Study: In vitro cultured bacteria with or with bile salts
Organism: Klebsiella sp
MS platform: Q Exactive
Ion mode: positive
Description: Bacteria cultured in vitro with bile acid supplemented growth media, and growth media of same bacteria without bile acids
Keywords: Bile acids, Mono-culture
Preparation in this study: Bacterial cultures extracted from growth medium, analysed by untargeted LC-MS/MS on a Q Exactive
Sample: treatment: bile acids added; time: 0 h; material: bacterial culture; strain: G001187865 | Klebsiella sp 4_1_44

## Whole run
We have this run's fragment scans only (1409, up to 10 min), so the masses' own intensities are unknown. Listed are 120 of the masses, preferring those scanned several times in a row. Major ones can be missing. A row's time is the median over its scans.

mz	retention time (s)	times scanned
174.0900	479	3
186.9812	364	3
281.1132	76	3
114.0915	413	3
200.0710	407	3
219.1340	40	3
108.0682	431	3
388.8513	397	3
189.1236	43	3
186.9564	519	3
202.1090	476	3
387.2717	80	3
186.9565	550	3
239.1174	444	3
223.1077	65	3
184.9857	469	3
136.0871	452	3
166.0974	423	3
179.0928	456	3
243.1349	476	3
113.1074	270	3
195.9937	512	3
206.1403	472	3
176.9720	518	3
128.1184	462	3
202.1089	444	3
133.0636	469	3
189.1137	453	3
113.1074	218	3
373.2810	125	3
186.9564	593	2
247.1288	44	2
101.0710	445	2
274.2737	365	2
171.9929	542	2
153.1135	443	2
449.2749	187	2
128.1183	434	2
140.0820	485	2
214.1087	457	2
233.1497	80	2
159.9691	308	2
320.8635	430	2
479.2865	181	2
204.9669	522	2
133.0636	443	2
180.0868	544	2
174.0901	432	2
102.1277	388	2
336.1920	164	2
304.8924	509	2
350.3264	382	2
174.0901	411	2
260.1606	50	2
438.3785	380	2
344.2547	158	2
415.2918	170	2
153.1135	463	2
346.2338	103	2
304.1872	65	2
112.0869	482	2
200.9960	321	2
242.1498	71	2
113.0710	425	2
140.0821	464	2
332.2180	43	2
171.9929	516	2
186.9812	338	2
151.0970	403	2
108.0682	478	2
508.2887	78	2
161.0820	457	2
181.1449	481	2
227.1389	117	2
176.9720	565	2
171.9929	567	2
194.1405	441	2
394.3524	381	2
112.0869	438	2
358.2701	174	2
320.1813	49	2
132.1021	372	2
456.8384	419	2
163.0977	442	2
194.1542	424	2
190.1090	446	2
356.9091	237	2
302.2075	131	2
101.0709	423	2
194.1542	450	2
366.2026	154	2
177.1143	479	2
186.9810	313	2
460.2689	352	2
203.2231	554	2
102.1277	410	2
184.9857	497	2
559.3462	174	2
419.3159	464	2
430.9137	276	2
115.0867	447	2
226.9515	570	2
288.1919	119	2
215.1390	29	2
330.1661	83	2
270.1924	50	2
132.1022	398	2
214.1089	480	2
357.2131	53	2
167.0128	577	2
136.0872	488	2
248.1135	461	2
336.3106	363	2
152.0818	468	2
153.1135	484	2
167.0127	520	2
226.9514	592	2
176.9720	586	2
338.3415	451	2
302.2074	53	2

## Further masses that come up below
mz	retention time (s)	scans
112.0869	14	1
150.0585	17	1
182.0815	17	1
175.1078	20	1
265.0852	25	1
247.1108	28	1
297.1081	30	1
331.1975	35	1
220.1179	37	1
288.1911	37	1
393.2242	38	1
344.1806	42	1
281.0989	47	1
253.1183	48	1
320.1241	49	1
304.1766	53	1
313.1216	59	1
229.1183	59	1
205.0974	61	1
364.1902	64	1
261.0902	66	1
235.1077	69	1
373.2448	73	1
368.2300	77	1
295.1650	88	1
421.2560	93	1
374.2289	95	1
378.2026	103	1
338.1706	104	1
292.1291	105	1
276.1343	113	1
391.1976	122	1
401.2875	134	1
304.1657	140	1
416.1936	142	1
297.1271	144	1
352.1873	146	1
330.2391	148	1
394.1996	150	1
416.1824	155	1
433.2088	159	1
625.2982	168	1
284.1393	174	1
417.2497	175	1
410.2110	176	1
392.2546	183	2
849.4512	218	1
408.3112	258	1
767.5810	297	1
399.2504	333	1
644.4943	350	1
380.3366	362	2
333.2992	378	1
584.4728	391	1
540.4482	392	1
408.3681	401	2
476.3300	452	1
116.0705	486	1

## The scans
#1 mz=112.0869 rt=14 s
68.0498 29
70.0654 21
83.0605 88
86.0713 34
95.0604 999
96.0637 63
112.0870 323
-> [M+H]+ of C5H9N3: Histamine, NCCc1c[nH]cn1. Class: Organonitrogen compounds.
Ranked candidates for C5H9N3 [M+H]+: Histamine, NCCc1c[nH]cn1 (0.96); other (0.04)
Peak formulas, by exact mass: 112.0870: C5H10N3+ precursor; 95.0604: C5H7N2+ (loss of NH3); 83.0605: C4H7N2+ (loss of CH3N)

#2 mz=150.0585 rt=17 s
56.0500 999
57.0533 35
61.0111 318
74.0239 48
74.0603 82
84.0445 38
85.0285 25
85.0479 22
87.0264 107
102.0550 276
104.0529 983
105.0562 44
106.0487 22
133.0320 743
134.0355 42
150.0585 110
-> Neutral formula C5H11NO2S ([M+H]+); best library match Methionine, SMILES CSCCC(N)C(=O)O.
Peak formulas, by exact mass: 150.0585: C5H12NO2S+ precursor; 133.0320: C5H9O2S+ (loss of NH3); 104.0529: C4H10NS+ (loss of CH2O2); 102.0550: C4H8NO2+ (loss of CH4S); 87.0264: C4H7S+ (loss of CH5NO2); 85.0285: C4H5O2+; 84.0445: C4H6NO+; 74.0603: C3H8NO+ (loss of C2H4OS); 74.0239: C2H4NO2+ (loss of C3H8S); 61.0111: C2H5S+ (loss of C3H7NO2); 56.0500: C3H6N+ (loss of C2H6O2S)

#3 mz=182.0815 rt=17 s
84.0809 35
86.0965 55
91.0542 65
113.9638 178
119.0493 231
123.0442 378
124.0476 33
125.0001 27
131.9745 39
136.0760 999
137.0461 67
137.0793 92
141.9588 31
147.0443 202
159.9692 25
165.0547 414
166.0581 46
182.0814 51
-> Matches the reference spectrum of Tyrosine. Formula C9H11NO3, ion [M+H]+, structure NC(Cc1ccc(O)cc1)C(=O)O.
Peak formulas, by exact mass: 182.0814: C9H12NO3+ precursor; 165.0547: C9H9O3+ (loss of NH3); 147.0443: C9H7O2+ (loss of H2O + NH3); 136.0760: C8H10NO+ (loss of CH2O2); 123.0442: C7H7O2+ (loss of C2H5NO); 119.0493: C8H7O+ (loss of CH5NO2); 91.0542: C7H7+ (loss of C2H5NO3)

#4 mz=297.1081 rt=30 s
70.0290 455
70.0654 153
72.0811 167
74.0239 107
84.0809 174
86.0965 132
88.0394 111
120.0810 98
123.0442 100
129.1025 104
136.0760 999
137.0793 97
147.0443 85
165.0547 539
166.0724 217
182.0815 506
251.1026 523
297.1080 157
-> [M+H]+ of C13H16N2O6; best candidate, uncertain: NC(CC(=O)NC(Cc1ccc(O)cc1)C(=O)O)C(=O)O.
Ranked candidates for C13H16N2O6 [M+H]+: NC(CC(=O)NC(Cc1ccc(O)cc1)C(=O)O)C(=O)O (0.61); Aspartyltyrosine, NC(CC(=O)O)C(=O)NC(Cc1ccc(O)cc1)C(=O)O (0.09); other (0.30)
Peak formulas, by exact mass: 297.1080: C13H17N2O6+ precursor; 251.1026: C12H15N2O4+ (loss of CH2O2); 182.0815: C9H12NO3+ (loss of C4H5NO3); 165.0547: C9H9O3+ (loss of C4H8N2O3); 147.0443: C9H7O2+ (loss of C4H10N2O4); 136.0760: C8H10NO+ (loss of C5H7NO5); 129.1025: C6H13N2O+ (loss of C7H4O5); 123.0442: C7H7O2+ (loss of C6H10N2O4); 120.0810: C8H10N+ (loss of C5H7NO6); 88.0394: C3H6NO2+; 86.0965: C5H12N+; 84.0809: C5H10N+; 74.0239: C2H4NO2+; 72.0811: C4H10N+; 70.0654: C4H8N+; 70.0290: C3H4NO+

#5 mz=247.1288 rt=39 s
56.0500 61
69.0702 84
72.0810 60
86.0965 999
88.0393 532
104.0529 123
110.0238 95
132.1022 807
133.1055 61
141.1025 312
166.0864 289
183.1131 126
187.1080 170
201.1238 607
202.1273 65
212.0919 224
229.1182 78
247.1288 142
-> Putatively aspartylleucine (C10H18N2O5, [M+H]+): CC(C)CC(NC(=O)C(N)CC(=O)O)C(=O)O Stereochemistry is not determined.
Peak formulas, by exact mass: 247.1288: C10H19N2O5+ precursor; 229.1182: C10H17N2O4+ (loss of H2O); 212.0919: C10H14NO4+ (loss of H2O + NH3); 201.1238: C9H17N2O3+ (loss of CH2O2); 187.1080: C8H15N2O3+ (loss of C2H4O2); 183.1131: C9H15N2O2+ (loss of CH2O2 + H2O); 166.0864: C9H12NO2+; 141.1025: C7H13N2O+ (loss of C3H6O4); 132.1022: C6H14NO2+ (loss of C4H5NO3); 110.0238: C5H4NO2+; 88.0393: C3H6NO2+ (loss of C7H13NO3); 86.0965: C5H12N+ (loss of C5H7NO5); 72.0810: C4H10N+ (loss of C6H9NO5); 69.0702: C5H9+ (loss of C5H10N2O5); 56.0500: C3H6N+ (loss of C7H13NO5)

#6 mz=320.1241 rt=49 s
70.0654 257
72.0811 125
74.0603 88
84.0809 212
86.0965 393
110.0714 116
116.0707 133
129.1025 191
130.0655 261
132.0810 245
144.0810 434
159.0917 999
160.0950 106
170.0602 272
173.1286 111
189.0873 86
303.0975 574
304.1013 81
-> Likely Tryptophyl-Aspartate, NC(Cc1c[nH]c2ccccc12)C(=O)NC(CC(=O)O)C(=O)O or a close isomer (C15H17N3O5, [M+H]+).
Peak formulas, by exact mass: 303.0975: C15H15N2O5+ (loss of NH3); 189.0873: C7H13N2O4+ (loss of C8H5NO); 170.0602: C11H8NO+ (loss of C4H10N2O4); 159.0917: C10H11N2+ (loss of C5H7NO5); 144.0810: C10H10N+ (loss of C5H8N2O5); 132.0810: C9H10N+ (loss of C6H8N2O5); 130.0655: C9H8N+ (loss of C6H10N2O5); 129.1025: C6H13N2O+ (loss of C9H5NO4); 116.0707: C5H10NO2+; 110.0714: C5H8N3+; 86.0965: C5H12N+; 84.0809: C5H10N+; 74.0603: C3H8NO+; 72.0811: C4H10N+; 70.0654: C4H8N+

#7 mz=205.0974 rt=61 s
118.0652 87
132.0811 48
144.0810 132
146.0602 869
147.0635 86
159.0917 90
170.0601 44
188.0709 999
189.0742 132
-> Neutral formula C11H12N2O2 ([M+H]+); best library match Tryptophan, SMILES NC(Cc1c[nH]c2ccccc12)C(=O)O. Could also be O=C(O)CNCc1c[nH]c2ccccc12.
Peak formulas, by exact mass: 188.0709: C11H10NO2+ (loss of NH3); 170.0601: C11H8NO+ (loss of H2O + NH3); 159.0917: C10H11N2+ (loss of CH2O2); 146.0602: C9H8NO+ (loss of C2H5NO); 144.0810: C10H10N+ (loss of CH3NO2); 132.0811: C9H10N+ (loss of C2H3NO2); 118.0652: C8H8N+ (loss of C3H5NO2)

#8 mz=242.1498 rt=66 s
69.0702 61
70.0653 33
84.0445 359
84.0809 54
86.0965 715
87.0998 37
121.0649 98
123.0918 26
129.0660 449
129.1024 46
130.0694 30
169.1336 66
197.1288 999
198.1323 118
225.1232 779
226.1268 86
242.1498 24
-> Tentatively CC(C)CC1NC(=O)C(CCC(N)=O)NC1=O or a related isomer (C11H19N3O3, [M+H]+). Class: Carboxylic acids and derivatives.
Peak formulas, by exact mass: 242.1498: C11H20N3O3+ precursor; 225.1232: C11H17N2O3+ (loss of NH3); 197.1288: C10H17N2O2+ (loss of CH3NO); 169.1336: C9H17N2O+ (loss of C2H3NO2); 129.1024: C6H13N2O+ (loss of C5H7NO2); 129.0660: C5H9N2O2+ (loss of C6H11NO); 121.0649: C8H9O+ (loss of C3H11N3O2); 86.0965: C5H12N+ (loss of C6H8N2O3); 84.0809: C5H10N+ (loss of C6H10N2O3); 84.0445: C4H6NO+ (loss of C7H14N2O2); 69.0702: C5H9+ (loss of C6H11N3O3)

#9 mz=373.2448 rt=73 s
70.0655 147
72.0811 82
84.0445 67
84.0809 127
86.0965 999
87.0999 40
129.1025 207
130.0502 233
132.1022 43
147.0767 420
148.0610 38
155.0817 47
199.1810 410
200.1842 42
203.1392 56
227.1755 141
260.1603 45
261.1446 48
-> Tentatively Ile-Ile-Gln, CCC(C)C(N)C(=O)NC(C(=O)NC(CCC(N)=O)C(=O)O)C(C)CC or a related isomer (C17H32N4O5, [M+H]+).
Ranked candidates for C17H32N4O5 [M+H]+: Ile-Ile-Gln, CCC(C)C(N)C(=O)NC(C(=O)NC(CCC(N)=O)C(=O)O)C(C)CC (0.12); Ile-Leu-Gln, CCC(C)C(N)C(=O)NC(CC(C)C)C(=O)NC(CCC(N)=O)C(=O)O (0.04); Leu-Leu-Gln, CC(C)CC(N)C(=O)NC(CC(C)C)C(=O)NC(CCC(N)=O)C(=O)O (0.03); other (0.81)
Peak formulas, by exact mass: 261.1446: C11H21N2O5+ (loss of C6H12N2); 260.1603: C11H22N3O4+ (loss of C6H11NO); 227.1755: C12H23N2O2+ (loss of C5H10N2O3); 203.1392: C9H19N2O3+ (loss of C8H14N2O2); 199.1810: C11H23N2O+ (loss of C6H10N2O4); 155.0817: C7H11N2O2+; 147.0767: C5H11N2O3+; 132.1022: C6H14NO2+; 130.0502: C5H8NO3+; 129.1025: C6H13N2O+; 86.0965: C5H12N+; 84.0809: C5H10N+; 84.0445: C4H6NO+; 72.0811: C4H10N+; 70.0655: C4H8N+

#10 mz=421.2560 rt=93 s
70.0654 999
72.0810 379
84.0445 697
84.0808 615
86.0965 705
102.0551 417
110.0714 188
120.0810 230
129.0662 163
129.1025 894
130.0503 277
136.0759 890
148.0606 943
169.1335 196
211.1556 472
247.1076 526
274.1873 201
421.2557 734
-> Tentatively Arg-Val-Phe, CC(C)C(NC(=O)C(N)CCCN=C(N)N)C(=O)NC(Cc1ccccc1)C(=O)O or a related isomer (C20H32N6O4, [M+H]+).
Ranked candidates for C20H32N6O4 [M+H]+: Arg-Val-Phe, CC(C)C(NC(=O)C(N)CCCN=C(N)N)C(=O)NC(Cc1ccccc1)C(=O)O (0.42); other (0.58)
Peak formulas, by exact mass: 421.2557: C20H33N6O4+ precursor; 274.1873: C11H24N5O3+ (loss of C9H9NO); 247.1076: C13H15N2O3+ (loss of C7H18N4O); 211.1556: C10H19N4O+; 169.1335: C9H17N2O+; 148.0606: C5H10NO4+; 136.0759: C8H10NO+; 130.0503: C5H8NO3+; 129.1025: C6H13N2O+; 129.0662: C5H9N2O2+; 120.0810: C8H10N+; 110.0714: C5H8N3+; 102.0551: C4H8NO2+; 86.0965: C5H12N+; 84.0808: C5H10N+; 84.0445: C4H6NO+; 72.0810: C4H10N+; 70.0654: C4H8N+

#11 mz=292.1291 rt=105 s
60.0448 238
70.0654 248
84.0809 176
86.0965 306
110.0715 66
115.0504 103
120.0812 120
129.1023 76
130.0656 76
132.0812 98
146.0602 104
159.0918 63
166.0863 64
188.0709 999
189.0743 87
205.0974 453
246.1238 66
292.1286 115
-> Likely NC(CO)C(=O)NC(Cc1c[nH]c2ccccc12)C(=O)O or a close isomer (C14H17N3O4, [M+H]+).
Peak formulas, by exact mass: 292.1286: C14H18N3O4+ precursor; 246.1238: C13H16N3O2+ (loss of CH2O2); 205.0974: C11H13N2O2+ (loss of C3H5NO2); 188.0709: C11H10NO2+ (loss of C3H8N2O2); 166.0863: C9H12NO2+ (loss of C5H6N2O2); 159.0918: C10H11N2+ (loss of C4H7NO4); 146.0602: C9H8NO+ (loss of C5H10N2O3); 132.0812: C9H10N+ (loss of C5H8N2O4); 130.0656: C9H8N+ (loss of C5H10N2O4); 129.1023: C6H13N2O+ (loss of C8H5NO3); 120.0812: C8H10N+ (loss of C6H8N2O4); 115.0504: C4H7N2O2+ (loss of C10H11NO2); 110.0715: C5H8N3+ (loss of C9H10O4); 86.0965: C5H12N+; 84.0809: C5H10N+; 70.0654: C4H8N+; 60.0448: C2H6NO+

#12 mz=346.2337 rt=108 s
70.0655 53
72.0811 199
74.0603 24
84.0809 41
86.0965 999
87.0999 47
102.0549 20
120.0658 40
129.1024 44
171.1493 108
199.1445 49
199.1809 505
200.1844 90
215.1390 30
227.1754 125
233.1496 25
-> Tentatively Leu-Leu-Thr, CC(C)CC(N)C(=O)NC(CC(C)C)C(=O)NC(C(=O)O)C(C)O or a related isomer (C16H31N3O5, [M+H]+).
Peak formulas, by exact mass: 227.1754: C12H23N2O2+ (loss of C4H9NO3); 199.1809: C11H23N2O+ (loss of C5H9NO4); 199.1445: C10H19N2O2+ (loss of C6H13NO3); 171.1493: C9H19N2O+ (loss of C7H13NO4); 129.1024: C6H13N2O+; 86.0965: C5H12N+; 84.0809: C5H10N+; 72.0811: C4H10N+; 70.0655: C4H8N+

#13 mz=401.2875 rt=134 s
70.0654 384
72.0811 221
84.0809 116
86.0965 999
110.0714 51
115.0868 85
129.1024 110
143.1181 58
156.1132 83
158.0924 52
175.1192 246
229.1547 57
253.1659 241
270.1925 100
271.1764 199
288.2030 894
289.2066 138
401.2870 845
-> Tentatively Ile-Arg-Leu, CCC(C)C(N)C(=O)NC(CCCN=C(N)N)C(=O)NC(CC(C)C)C(=O)O or a related isomer (C18H36N6O4, [M+H]+).
Peak formulas, by exact mass: 401.2870: C18H37N6O4+ precursor; 288.2030: C12H26N5O3+ (loss of C6H11NO); 271.1764: C12H23N4O3+ (loss of C6H14N2O); 270.1925: C12H24N5O2+ (loss of C6H13NO2); 253.1659: C12H21N4O2+ (loss of C6H16N2O2); 229.1547: C11H21N2O3+ (loss of C7H16N4O); 175.1192: C6H15N4O2+; 158.0924: C6H12N3O2+; 156.1132: C7H14N3O+; 143.1181: C7H15N2O+; 129.1024: C6H13N2O+; 115.0868: C5H11N2O+; 110.0714: C5H8N3+; 86.0965: C5H12N+; 84.0809: C5H10N+; 72.0811: C4H10N+; 70.0654: C4H8N+

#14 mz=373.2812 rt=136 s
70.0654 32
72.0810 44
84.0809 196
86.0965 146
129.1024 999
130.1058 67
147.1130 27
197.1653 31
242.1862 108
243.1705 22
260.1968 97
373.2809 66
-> Tentatively Lys-Ile-Leu, CCC(C)C(NC(=O)C(N)CCCCN)C(=O)NC(CC(C)C)C(=O)O or a related isomer (C18H36N4O4, [M+H]+). Class: Polypeptides.
Peak formulas, by exact mass: 373.2809: C18H37N4O4+ precursor; 260.1968: C12H26N3O3+ (loss of C6H11NO); 242.1862: C12H24N3O2+ (loss of C6H13NO2); 129.1024: C6H13N2O+; 86.0965: C5H12N+; 84.0809: C5H10N+; 72.0810: C4H10N+

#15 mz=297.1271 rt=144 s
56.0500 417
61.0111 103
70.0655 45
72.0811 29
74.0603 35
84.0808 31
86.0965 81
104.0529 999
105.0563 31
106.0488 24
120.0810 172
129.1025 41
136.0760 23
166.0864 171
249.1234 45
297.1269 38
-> [M+H]+, C14H20N2O3S, CSCCC(N)C(=O)NC(Cc1ccccc1)C(=O)O, H-Met-Phe-OH [level 2].
Peak formulas, by exact mass: 297.1269: C14H21N2O3S+ precursor; 249.1234: C13H17N2O3+ (loss of CH4S); 166.0864: C9H12NO2+ from *NC(Cc1ccccc1)C(=O)O; 120.0810: C8H10N+ phenylalanine immonium; 104.0529: C4H10NS+ from *C(N)CCSC; 86.0965: C5H12N+; 84.0808: C5H10N+; 74.0603: C3H8NO+; 72.0811: C4H10N+; 70.0655: C4H8N+; 61.0111: C2H5S+; 56.0500: C3H6N+

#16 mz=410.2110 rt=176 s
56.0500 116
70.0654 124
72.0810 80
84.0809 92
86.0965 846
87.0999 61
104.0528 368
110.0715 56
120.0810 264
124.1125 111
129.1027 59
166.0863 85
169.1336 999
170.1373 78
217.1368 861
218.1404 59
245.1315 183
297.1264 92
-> Tentatively Ile-Met-Phe, CCC(C)C(N)C(=O)NC(CCSC)C(=O)NC(Cc1ccccc1)C(=O)O or a related isomer (C20H31N3O4S, [M+H]+).
Ranked candidates for C20H31N3O4S [M+H]+: Ile-Met-Phe, CCC(C)C(N)C(=O)NC(CCSC)C(=O)NC(Cc1ccccc1)C(=O)O (0.13); Leu-Met-Phe, CSCCC(NC(=O)C(N)CC(C)C)C(=O)NC(Cc1ccccc1)C(=O)O (0.07); other (0.80)
Peak formulas, by exact mass: 297.1264: C14H21N2O3S+ (loss of C6H11NO); 245.1315: C11H21N2O2S+ (loss of C9H11NO2); 217.1368: C10H21N2OS+ (loss of C10H11NO3); 169.1336: C9H17N2O+; 166.0863: C9H12NO2+; 129.1027: C6H13N2O+; 124.1125: C8H14N+; 120.0810: C8H10N+; 110.0715: C5H8N3+; 104.0528: C4H10NS+; 86.0965: C5H12N+; 84.0809: C5H10N+; 72.0810: C4H10N+; 70.0654: C4H8N+; 56.0500: C3H6N+

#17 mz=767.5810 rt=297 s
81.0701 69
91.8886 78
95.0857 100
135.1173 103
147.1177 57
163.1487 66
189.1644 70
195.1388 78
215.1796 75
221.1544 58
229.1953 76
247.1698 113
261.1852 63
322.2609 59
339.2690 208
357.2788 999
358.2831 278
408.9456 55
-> Tentatively CC(CCC(=O)OC1CCC2(C)C(CCC3C2CC(O)C2(C)C(C(C)CCC(=O)O)CCC32)C1)C1CCC2C3CCC4CC(O)CCC4(C)C3CC(O)C12C or a related isomer (C48H78O7, [M+H]+). Class: Steroids and steroid derivatives.
Peak formulas, by exact mass: 357.2788: C24H37O2+; 339.2690: C24H35O+; 261.1852: C17H25O2+; 247.1698: C16H23O2+; 229.1953: C17H25+; 221.1544: C14H21O2+; 215.1796: C16H23+; 195.1388: C12H19O2+; 189.1644: C14H21+; 163.1487: C12H19+; 147.1177: C11H15+; 135.1173: C10H15+; 95.0857: C7H11+; 81.0701: C6H9+

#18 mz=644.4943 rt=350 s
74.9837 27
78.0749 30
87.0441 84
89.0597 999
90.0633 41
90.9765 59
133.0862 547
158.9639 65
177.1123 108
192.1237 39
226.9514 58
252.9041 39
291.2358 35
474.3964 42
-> Tentatively CCCCCCCCCCCCOCCOCCOCCOCCOCCOCCOCCOCCOCCOCCO or a related isomer (C32H66O11, [M+NH4]+).
Peak formulas, by exact mass: 177.1123: C8H17O4+; 133.0862: C6H13O3+; 89.0597: C4H9O2+; 87.0441: C4H7O2+

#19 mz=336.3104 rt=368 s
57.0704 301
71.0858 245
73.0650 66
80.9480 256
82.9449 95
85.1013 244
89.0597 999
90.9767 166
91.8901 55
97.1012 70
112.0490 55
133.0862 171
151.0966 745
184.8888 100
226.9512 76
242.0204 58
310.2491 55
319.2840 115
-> Likely Triethylene Glycol Monododecyl Ether, CCCCCCCCCCCCOCCOCCOCCO or a close isomer (C18H38O4, [M+NH4]+). Class: Organooxygen compounds.
Peak formulas, by exact mass: 319.2840: C18H39O4+ (loss of NH3); 151.0966: C6H15O4+ (loss of C12H27N); 97.1012: C7H13+; 85.1013: C6H13+; 73.0650: C4H9O+; 71.0858: C5H11+; 57.0704: C4H9+

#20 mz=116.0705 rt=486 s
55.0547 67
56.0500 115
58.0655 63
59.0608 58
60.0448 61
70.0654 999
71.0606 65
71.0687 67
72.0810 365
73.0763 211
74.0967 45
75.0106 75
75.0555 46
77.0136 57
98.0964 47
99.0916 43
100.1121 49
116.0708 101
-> [M+H]+ of C5H9NO2, probably Proline, O=C(O)C1CCCN1.
Ranked candidates for C5H9NO2 [M+H]+: Proline, O=C(O)C1CCCN1 (0.71); 2-(prop-1-enylamino)acetic acid, CC=CNCC(=O)O (0.05); other (0.24)
Peak formulas, by exact mass: 116.0708: C5H10NO2+ precursor; 72.0810: C4H10N+ (loss of CO2); 70.0654: C4H8N+ pyrrolinium (proline/pyrrolidine immonium); 60.0448: C2H6NO+ (loss of C3H4O); 58.0655: C3H8N+ (loss of C2H2O2); 56.0500: C3H6N+ (loss of C2H4O2); 55.0547: C4H7+ (loss of CH3NO2)

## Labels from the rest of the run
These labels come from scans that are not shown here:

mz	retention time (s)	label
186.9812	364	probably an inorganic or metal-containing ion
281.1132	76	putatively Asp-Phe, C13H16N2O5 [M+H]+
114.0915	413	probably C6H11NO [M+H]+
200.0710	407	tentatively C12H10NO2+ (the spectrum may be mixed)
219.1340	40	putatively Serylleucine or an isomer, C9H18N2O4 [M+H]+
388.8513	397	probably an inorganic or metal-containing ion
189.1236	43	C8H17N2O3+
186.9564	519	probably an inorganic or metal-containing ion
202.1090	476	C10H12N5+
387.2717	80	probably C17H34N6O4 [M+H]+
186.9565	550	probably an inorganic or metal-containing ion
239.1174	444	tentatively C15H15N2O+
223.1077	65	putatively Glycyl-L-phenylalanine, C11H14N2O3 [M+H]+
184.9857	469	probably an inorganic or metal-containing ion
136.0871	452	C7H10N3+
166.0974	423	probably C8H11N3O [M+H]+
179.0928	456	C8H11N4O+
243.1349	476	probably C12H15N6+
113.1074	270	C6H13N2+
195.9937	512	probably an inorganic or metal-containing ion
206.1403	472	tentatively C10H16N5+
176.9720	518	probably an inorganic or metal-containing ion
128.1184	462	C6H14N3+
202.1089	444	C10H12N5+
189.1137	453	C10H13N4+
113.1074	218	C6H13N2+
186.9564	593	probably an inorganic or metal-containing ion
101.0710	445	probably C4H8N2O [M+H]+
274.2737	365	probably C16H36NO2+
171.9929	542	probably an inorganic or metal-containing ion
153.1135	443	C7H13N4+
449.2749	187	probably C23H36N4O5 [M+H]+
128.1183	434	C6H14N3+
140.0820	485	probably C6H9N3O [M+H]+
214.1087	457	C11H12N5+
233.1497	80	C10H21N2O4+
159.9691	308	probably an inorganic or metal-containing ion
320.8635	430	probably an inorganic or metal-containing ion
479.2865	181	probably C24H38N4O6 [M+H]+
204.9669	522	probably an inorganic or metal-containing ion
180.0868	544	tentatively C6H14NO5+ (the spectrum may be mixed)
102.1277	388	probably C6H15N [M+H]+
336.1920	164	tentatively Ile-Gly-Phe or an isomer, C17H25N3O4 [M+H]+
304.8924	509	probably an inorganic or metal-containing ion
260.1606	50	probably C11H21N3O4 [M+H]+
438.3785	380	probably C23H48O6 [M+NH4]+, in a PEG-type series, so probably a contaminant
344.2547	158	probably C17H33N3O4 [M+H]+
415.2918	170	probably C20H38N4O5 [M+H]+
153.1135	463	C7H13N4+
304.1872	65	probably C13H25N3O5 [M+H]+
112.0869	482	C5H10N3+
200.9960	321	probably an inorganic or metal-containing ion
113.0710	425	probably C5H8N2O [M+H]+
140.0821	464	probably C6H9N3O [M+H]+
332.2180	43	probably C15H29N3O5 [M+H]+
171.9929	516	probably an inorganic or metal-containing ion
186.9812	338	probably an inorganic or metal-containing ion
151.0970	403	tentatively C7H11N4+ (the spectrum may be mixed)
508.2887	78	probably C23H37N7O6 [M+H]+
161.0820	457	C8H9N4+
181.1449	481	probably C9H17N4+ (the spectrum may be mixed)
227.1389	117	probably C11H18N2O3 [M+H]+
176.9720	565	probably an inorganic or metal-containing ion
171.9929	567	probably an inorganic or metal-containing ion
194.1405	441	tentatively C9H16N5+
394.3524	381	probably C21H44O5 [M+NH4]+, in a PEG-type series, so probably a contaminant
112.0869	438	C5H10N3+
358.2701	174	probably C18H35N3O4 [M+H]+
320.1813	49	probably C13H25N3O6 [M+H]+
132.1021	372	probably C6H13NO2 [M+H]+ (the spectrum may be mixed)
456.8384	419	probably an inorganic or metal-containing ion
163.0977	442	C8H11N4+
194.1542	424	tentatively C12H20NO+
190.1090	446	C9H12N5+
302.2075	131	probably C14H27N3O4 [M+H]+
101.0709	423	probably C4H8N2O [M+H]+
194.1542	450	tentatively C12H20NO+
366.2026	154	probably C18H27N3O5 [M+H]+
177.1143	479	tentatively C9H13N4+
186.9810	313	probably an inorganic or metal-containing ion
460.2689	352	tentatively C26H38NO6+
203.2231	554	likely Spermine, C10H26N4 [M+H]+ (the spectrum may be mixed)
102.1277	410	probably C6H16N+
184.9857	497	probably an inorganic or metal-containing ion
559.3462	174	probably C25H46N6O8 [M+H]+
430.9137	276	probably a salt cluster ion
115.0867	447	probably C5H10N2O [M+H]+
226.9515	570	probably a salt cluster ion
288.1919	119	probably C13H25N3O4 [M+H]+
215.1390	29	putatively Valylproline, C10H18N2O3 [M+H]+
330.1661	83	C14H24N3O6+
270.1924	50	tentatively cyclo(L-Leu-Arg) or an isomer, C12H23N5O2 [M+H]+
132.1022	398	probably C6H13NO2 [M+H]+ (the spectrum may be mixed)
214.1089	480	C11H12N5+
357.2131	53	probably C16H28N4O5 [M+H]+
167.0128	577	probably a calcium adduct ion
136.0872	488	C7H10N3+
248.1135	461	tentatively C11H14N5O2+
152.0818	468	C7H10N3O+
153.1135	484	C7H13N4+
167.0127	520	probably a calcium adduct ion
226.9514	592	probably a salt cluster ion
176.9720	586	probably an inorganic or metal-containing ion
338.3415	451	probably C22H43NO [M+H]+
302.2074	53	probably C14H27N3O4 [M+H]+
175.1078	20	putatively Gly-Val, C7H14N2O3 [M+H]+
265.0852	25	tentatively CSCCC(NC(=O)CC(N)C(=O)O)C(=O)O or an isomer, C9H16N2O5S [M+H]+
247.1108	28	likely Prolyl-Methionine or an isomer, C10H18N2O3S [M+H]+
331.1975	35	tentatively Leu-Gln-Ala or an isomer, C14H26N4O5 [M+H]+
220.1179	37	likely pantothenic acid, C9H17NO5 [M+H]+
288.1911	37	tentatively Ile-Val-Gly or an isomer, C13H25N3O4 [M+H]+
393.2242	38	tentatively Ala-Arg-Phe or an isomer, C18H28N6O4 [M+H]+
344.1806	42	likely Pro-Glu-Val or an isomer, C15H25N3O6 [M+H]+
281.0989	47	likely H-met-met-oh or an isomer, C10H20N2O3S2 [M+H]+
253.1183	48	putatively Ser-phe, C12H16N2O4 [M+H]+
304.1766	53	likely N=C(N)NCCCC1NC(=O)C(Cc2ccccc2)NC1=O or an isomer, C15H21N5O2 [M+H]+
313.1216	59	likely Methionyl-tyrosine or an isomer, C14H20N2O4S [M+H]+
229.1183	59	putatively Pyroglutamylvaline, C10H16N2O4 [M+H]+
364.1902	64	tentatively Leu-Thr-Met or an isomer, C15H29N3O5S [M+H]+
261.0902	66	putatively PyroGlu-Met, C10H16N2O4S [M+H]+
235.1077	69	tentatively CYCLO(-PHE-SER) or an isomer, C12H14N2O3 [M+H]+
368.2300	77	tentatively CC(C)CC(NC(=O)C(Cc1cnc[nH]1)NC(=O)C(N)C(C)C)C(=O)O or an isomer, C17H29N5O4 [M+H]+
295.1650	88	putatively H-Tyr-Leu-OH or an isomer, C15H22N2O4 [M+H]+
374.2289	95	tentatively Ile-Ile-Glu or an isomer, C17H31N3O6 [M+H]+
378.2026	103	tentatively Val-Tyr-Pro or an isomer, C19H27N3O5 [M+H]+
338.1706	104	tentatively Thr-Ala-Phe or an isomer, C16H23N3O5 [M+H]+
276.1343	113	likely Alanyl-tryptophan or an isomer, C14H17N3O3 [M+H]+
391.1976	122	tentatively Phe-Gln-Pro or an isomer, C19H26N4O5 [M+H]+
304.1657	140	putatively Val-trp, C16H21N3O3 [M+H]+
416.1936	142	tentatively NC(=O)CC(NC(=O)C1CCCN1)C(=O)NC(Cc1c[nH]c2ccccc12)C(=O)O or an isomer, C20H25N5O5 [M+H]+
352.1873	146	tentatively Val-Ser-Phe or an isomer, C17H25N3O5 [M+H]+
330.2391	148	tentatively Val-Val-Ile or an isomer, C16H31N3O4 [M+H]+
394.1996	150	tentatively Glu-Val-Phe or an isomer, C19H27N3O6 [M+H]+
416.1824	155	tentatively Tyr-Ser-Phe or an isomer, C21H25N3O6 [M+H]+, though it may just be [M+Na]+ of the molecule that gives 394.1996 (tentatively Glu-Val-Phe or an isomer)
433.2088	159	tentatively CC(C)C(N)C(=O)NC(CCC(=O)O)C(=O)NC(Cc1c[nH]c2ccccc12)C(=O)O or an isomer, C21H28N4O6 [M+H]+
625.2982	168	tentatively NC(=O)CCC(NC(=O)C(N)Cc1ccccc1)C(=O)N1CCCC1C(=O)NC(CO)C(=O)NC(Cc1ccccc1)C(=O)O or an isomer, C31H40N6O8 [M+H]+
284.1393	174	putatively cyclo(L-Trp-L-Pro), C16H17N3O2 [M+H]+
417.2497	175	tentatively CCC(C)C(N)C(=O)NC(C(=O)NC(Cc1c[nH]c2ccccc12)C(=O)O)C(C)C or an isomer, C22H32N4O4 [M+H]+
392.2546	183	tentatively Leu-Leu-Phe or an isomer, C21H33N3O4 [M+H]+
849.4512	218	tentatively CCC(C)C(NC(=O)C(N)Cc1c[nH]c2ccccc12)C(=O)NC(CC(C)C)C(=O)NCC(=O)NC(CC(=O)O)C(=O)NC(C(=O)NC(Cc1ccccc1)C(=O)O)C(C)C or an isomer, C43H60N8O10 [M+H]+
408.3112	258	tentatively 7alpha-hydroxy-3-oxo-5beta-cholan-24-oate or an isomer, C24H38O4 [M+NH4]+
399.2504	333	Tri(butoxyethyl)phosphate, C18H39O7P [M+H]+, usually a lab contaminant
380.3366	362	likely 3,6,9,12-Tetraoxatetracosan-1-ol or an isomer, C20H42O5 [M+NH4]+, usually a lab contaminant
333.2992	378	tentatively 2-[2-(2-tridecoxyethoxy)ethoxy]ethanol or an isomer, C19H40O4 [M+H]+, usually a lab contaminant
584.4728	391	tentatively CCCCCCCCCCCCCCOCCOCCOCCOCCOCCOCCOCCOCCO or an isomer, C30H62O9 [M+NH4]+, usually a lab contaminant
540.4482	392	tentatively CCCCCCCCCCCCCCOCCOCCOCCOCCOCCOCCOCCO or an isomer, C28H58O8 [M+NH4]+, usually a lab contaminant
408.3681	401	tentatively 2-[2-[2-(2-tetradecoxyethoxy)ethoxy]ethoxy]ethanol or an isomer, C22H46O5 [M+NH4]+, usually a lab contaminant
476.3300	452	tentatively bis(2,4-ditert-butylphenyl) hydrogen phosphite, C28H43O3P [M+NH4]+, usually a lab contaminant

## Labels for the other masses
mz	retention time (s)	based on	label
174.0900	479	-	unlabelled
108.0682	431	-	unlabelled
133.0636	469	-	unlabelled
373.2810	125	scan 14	tentatively Lys-Ile-Leu or an isomer, C18H36N4O4 [M+H]+
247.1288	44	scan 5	putatively aspartylleucine or an isomer, C10H18N2O5 [M+H]+
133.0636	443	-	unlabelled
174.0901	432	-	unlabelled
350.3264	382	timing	probably [M+NH4]+ of the molecule that gives 333.2992 (tentatively 2-[2-(2-tridecoxyethoxy)ethoxy]ethanol or an isomer), usually a lab contaminant
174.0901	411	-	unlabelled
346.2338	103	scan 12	tentatively Leu-Leu-Thr or an isomer, C16H31N3O5 [M+H]+
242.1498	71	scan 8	tentatively CC(C)CC1NC(=O)C(CCC(N)=O)NC1=O or an isomer, C11H19N3O3 [M+H]+
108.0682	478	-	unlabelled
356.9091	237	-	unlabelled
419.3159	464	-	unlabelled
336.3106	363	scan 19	likely Triethylene Glycol Monododecyl Ether or an isomer, C18H38O4 [M+NH4]+, usually a lab contaminant
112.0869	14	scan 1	Histamine, C5H9N3 [M+H]+
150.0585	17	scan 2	putatively Methionine, C5H11NO2S [M+H]+
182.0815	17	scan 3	putatively Tyrosine, C9H11NO3 [M+H]+
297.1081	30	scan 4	tentatively NC(CC(=O)NC(Cc1ccc(O)cc1)C(=O)O)C(=O)O, C13H16N2O6 [M+H]+
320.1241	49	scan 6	likely Tryptophyl-Aspartate or an isomer, C15H17N3O5 [M+H]+
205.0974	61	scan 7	putatively Tryptophan or an isomer, C11H12N2O2 [M+H]+
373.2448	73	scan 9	tentatively Ile-Ile-Gln or an isomer, C17H32N4O5 [M+H]+
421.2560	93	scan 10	tentatively Arg-Val-Phe or an isomer, C20H32N6O4 [M+H]+
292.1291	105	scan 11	likely NC(CO)C(=O)NC(Cc1c[nH]c2ccccc12)C(=O)O or an isomer, C14H17N3O4 [M+H]+
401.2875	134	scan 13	tentatively Ile-Arg-Leu or an isomer, C18H36N6O4 [M+H]+
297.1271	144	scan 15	putatively H-Met-Phe-OH, C14H20N2O3S [M+H]+
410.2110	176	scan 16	tentatively Ile-Met-Phe or an isomer, C20H31N3O4S [M+H]+
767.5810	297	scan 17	tentatively CC(CCC(=O)OC1CCC2(C)C(CCC3C2CC(O)C2(C)C(C(C)CCC(=O)O)CCC32)C1)C1CCC2C3CCC4CC(O)CCC4(C)C3CC(O)C12C or an isomer, C48H78O7 [M+H]+
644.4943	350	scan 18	tentatively CCCCCCCCCCCCOCCOCCOCCOCCOCCOCCOCCOCCOCCOCCO or an isomer, C32H66O11 [M+NH4]+, usually a lab contaminant
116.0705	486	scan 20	likely Proline, C5H9NO2 [M+H]+

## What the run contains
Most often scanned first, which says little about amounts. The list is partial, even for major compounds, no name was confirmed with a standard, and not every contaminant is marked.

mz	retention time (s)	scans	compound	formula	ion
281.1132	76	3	putatively Asp-Phe	C13H16N2O5	[M+H]+
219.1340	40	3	putatively Serylleucine or an isomer	C9H18N2O4	[M+H]+
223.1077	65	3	putatively Glycyl-L-phenylalanine	C11H14N2O3	[M+H]+
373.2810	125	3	tentatively Lys-Ile-Leu or an isomer	C18H36N4O4	[M+H]+
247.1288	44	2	putatively aspartylleucine or an isomer	C10H18N2O5	[M+H]+
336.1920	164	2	tentatively Ile-Gly-Phe or an isomer	C17H25N3O4	[M+H]+
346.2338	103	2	tentatively Leu-Leu-Thr or an isomer	C16H31N3O5	[M+H]+
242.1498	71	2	tentatively CC(C)CC1NC(=O)C(CCC(N)=O)NC1=O or an isomer	C11H19N3O3	[M+H]+
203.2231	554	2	likely Spermine (the spectrum may be mixed)	C10H26N4	[M+H]+
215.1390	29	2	putatively Valylproline	C10H18N2O3	[M+H]+
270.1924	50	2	tentatively cyclo(L-Leu-Arg) or an isomer	C12H23N5O2	[M+H]+
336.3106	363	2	likely Triethylene Glycol Monododecyl Ether or an isomer, usually a lab contaminant	C18H38O4	[M+NH4]+
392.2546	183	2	tentatively Leu-Leu-Phe or an isomer	C21H33N3O4	[M+H]+
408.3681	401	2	tentatively 2-[2-[2-(2-tetradecoxyethoxy)ethoxy]ethoxy]ethanol or an isomer, usually a lab contaminant	C22H46O5	[M+NH4]+
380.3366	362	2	likely 3,6,9,12-Tetraoxatetracosan-1-ol or an isomer, usually a lab contaminant	C20H42O5	[M+NH4]+
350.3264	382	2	tentatively 2-[2-(2-tridecoxyethoxy)ethoxy]ethanol or an isomer, usually a lab contaminant	C19H40O4	probably [M+NH4]+
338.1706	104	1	tentatively Thr-Ala-Phe or an isomer	C16H23N3O5	[M+H]+
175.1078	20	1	putatively Gly-Val	C7H14N2O3	[M+H]+
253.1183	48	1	putatively Ser-phe	C12H16N2O4	[M+H]+
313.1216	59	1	likely Methionyl-tyrosine or an isomer	C14H20N2O4S	[M+H]+
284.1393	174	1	putatively cyclo(L-Trp-L-Pro)	C16H17N3O2	[M+H]+
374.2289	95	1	tentatively Ile-Ile-Glu or an isomer	C17H31N3O6	[M+H]+
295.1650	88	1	putatively H-Tyr-Leu-OH or an isomer	C15H22N2O4	[M+H]+
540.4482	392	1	tentatively CCCCCCCCCCCCCCOCCOCCOCCOCCOCCOCCOCCO or an isomer, usually a lab contaminant	C28H58O8	[M+NH4]+
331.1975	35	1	tentatively Leu-Gln-Ala or an isomer	C14H26N4O5	[M+H]+
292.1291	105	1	likely NC(CO)C(=O)NC(Cc1c[nH]c2ccccc12)C(=O)O or an isomer	C14H17N3O4	[M+H]+
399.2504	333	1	Tri(butoxyethyl)phosphate, usually a lab contaminant	C18H39O7P	[M+H]+
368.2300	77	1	tentatively CC(C)CC(NC(=O)C(Cc1cnc[nH]1)NC(=O)C(N)C(C)C)C(=O)O or an isomer	C17H29N5O4	[M+H]+
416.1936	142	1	tentatively NC(=O)CC(NC(=O)C1CCCN1)C(=O)NC(Cc1c[nH]c2ccccc12)C(=O)O or an isomer	C20H25N5O5	[M+H]+
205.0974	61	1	putatively Tryptophan or an isomer	C11H12N2O2	[M+H]+
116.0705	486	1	likely Proline	C5H9NO2	[M+H]+
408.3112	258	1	tentatively 7alpha-hydroxy-3-oxo-5beta-cholan-24-oate or an isomer	C24H38O4	[M+NH4]+
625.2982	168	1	tentatively NC(=O)CCC(NC(=O)C(N)Cc1ccccc1)C(=O)N1CCCC1C(=O)NC(CO)C(=O)NC(Cc1ccccc1)C(=O)O or an isomer	C31H40N6O8	[M+H]+
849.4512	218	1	tentatively CCC(C)C(NC(=O)C(N)Cc1c[nH]c2ccccc12)C(=O)NC(CC(C)C)C(=O)NCC(=O)NC(CC(=O)O)C(=O)NC(C(=O)NC(Cc1ccccc1)C(=O)O)C(C)C or an isomer	C43H60N8O10	[M+H]+
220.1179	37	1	likely pantothenic acid	C9H17NO5	[M+H]+
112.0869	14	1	Histamine	C5H9N3	[M+H]+
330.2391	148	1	tentatively Val-Val-Ile or an isomer	C16H31N3O4	[M+H]+
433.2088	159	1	tentatively CC(C)C(N)C(=O)NC(CCC(=O)O)C(=O)NC(Cc1c[nH]c2ccccc12)C(=O)O or an isomer	C21H28N4O6	[M+H]+
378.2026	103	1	tentatively Val-Tyr-Pro or an isomer	C19H27N3O5	[M+H]+
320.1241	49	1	likely Tryptophyl-Aspartate or an isomer	C15H17N3O5	[M+H]+
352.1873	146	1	tentatively Val-Ser-Phe or an isomer	C17H25N3O5	[M+H]+
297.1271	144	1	putatively H-Met-Phe-OH	C14H20N2O3S	[M+H]+
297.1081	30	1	tentatively NC(CC(=O)NC(Cc1ccc(O)cc1)C(=O)O)C(=O)O	C13H16N2O6	[M+H]+
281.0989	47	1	likely H-met-met-oh or an isomer	C10H20N2O3S2	[M+H]+
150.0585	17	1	putatively Methionine	C5H11NO2S	[M+H]+
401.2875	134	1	tentatively Ile-Arg-Leu or an isomer	C18H36N6O4	[M+H]+
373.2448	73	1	tentatively Ile-Ile-Gln or an isomer	C17H32N4O5	[M+H]+
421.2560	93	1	tentatively Arg-Val-Phe or an isomer	C20H32N6O4	[M+H]+
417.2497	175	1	tentatively CCC(C)C(N)C(=O)NC(C(=O)NC(Cc1c[nH]c2ccccc12)C(=O)O)C(C)C or an isomer	C22H32N4O4	[M+H]+
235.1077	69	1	tentatively CYCLO(-PHE-SER) or an isomer	C12H14N2O3	[M+H]+
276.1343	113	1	likely Alanyl-tryptophan or an isomer	C14H17N3O3	[M+H]+
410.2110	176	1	tentatively Ile-Met-Phe or an isomer	C20H31N3O4S	[M+H]+
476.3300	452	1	tentatively bis(2,4-ditert-butylphenyl) hydrogen phosphite, usually a lab contaminant	C28H43O3P	[M+NH4]+
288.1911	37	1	tentatively Ile-Val-Gly or an isomer	C13H25N3O4	[M+H]+
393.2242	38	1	tentatively Ala-Arg-Phe or an isomer	C18H28N6O4	[M+H]+
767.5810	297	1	tentatively CC(CCC(=O)OC1CCC2(C)C(CCC3C2CC(O)C2(C)C(C(C)CCC(=O)O)CCC32)C1)C1CCC2C3CCC4CC(O)CCC4(C)C3CC(O)C12C or an isomer	C48H78O7	[M+H]+
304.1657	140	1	putatively Val-trp	C16H21N3O3	[M+H]+
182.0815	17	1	putatively Tyrosine	C9H11NO3	[M+H]+
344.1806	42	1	likely Pro-Glu-Val or an isomer	C15H25N3O6	[M+H]+
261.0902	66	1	putatively PyroGlu-Met	C10H16N2O4S	[M+H]+
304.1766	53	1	likely N=C(N)NCCCC1NC(=O)C(Cc2ccccc2)NC1=O or an isomer	C15H21N5O2	[M+H]+
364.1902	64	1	tentatively Leu-Thr-Met or an isomer	C15H29N3O5S	[M+H]+
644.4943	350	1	tentatively CCCCCCCCCCCCOCCOCCOCCOCCOCCOCCOCCOCCOCCOCCO or an isomer, usually a lab contaminant	C32H66O11	[M+NH4]+
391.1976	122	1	tentatively Phe-Gln-Pro or an isomer	C19H26N4O5	[M+H]+
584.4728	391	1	tentatively CCCCCCCCCCCCCCOCCOCCOCCOCCOCCOCCOCCOCCO or an isomer, usually a lab contaminant	C30H62O9	[M+NH4]+
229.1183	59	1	putatively Pyroglutamylvaline	C10H16N2O4	[M+H]+
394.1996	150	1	tentatively Glu-Val-Phe or an isomer	C19H27N3O6	[M+H]+
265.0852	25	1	tentatively CSCCC(NC(=O)CC(N)C(=O)O)C(=O)O or an isomer	C9H16N2O5S	[M+H]+
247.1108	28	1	likely Prolyl-Methionine or an isomer	C10H18N2O3S	[M+H]+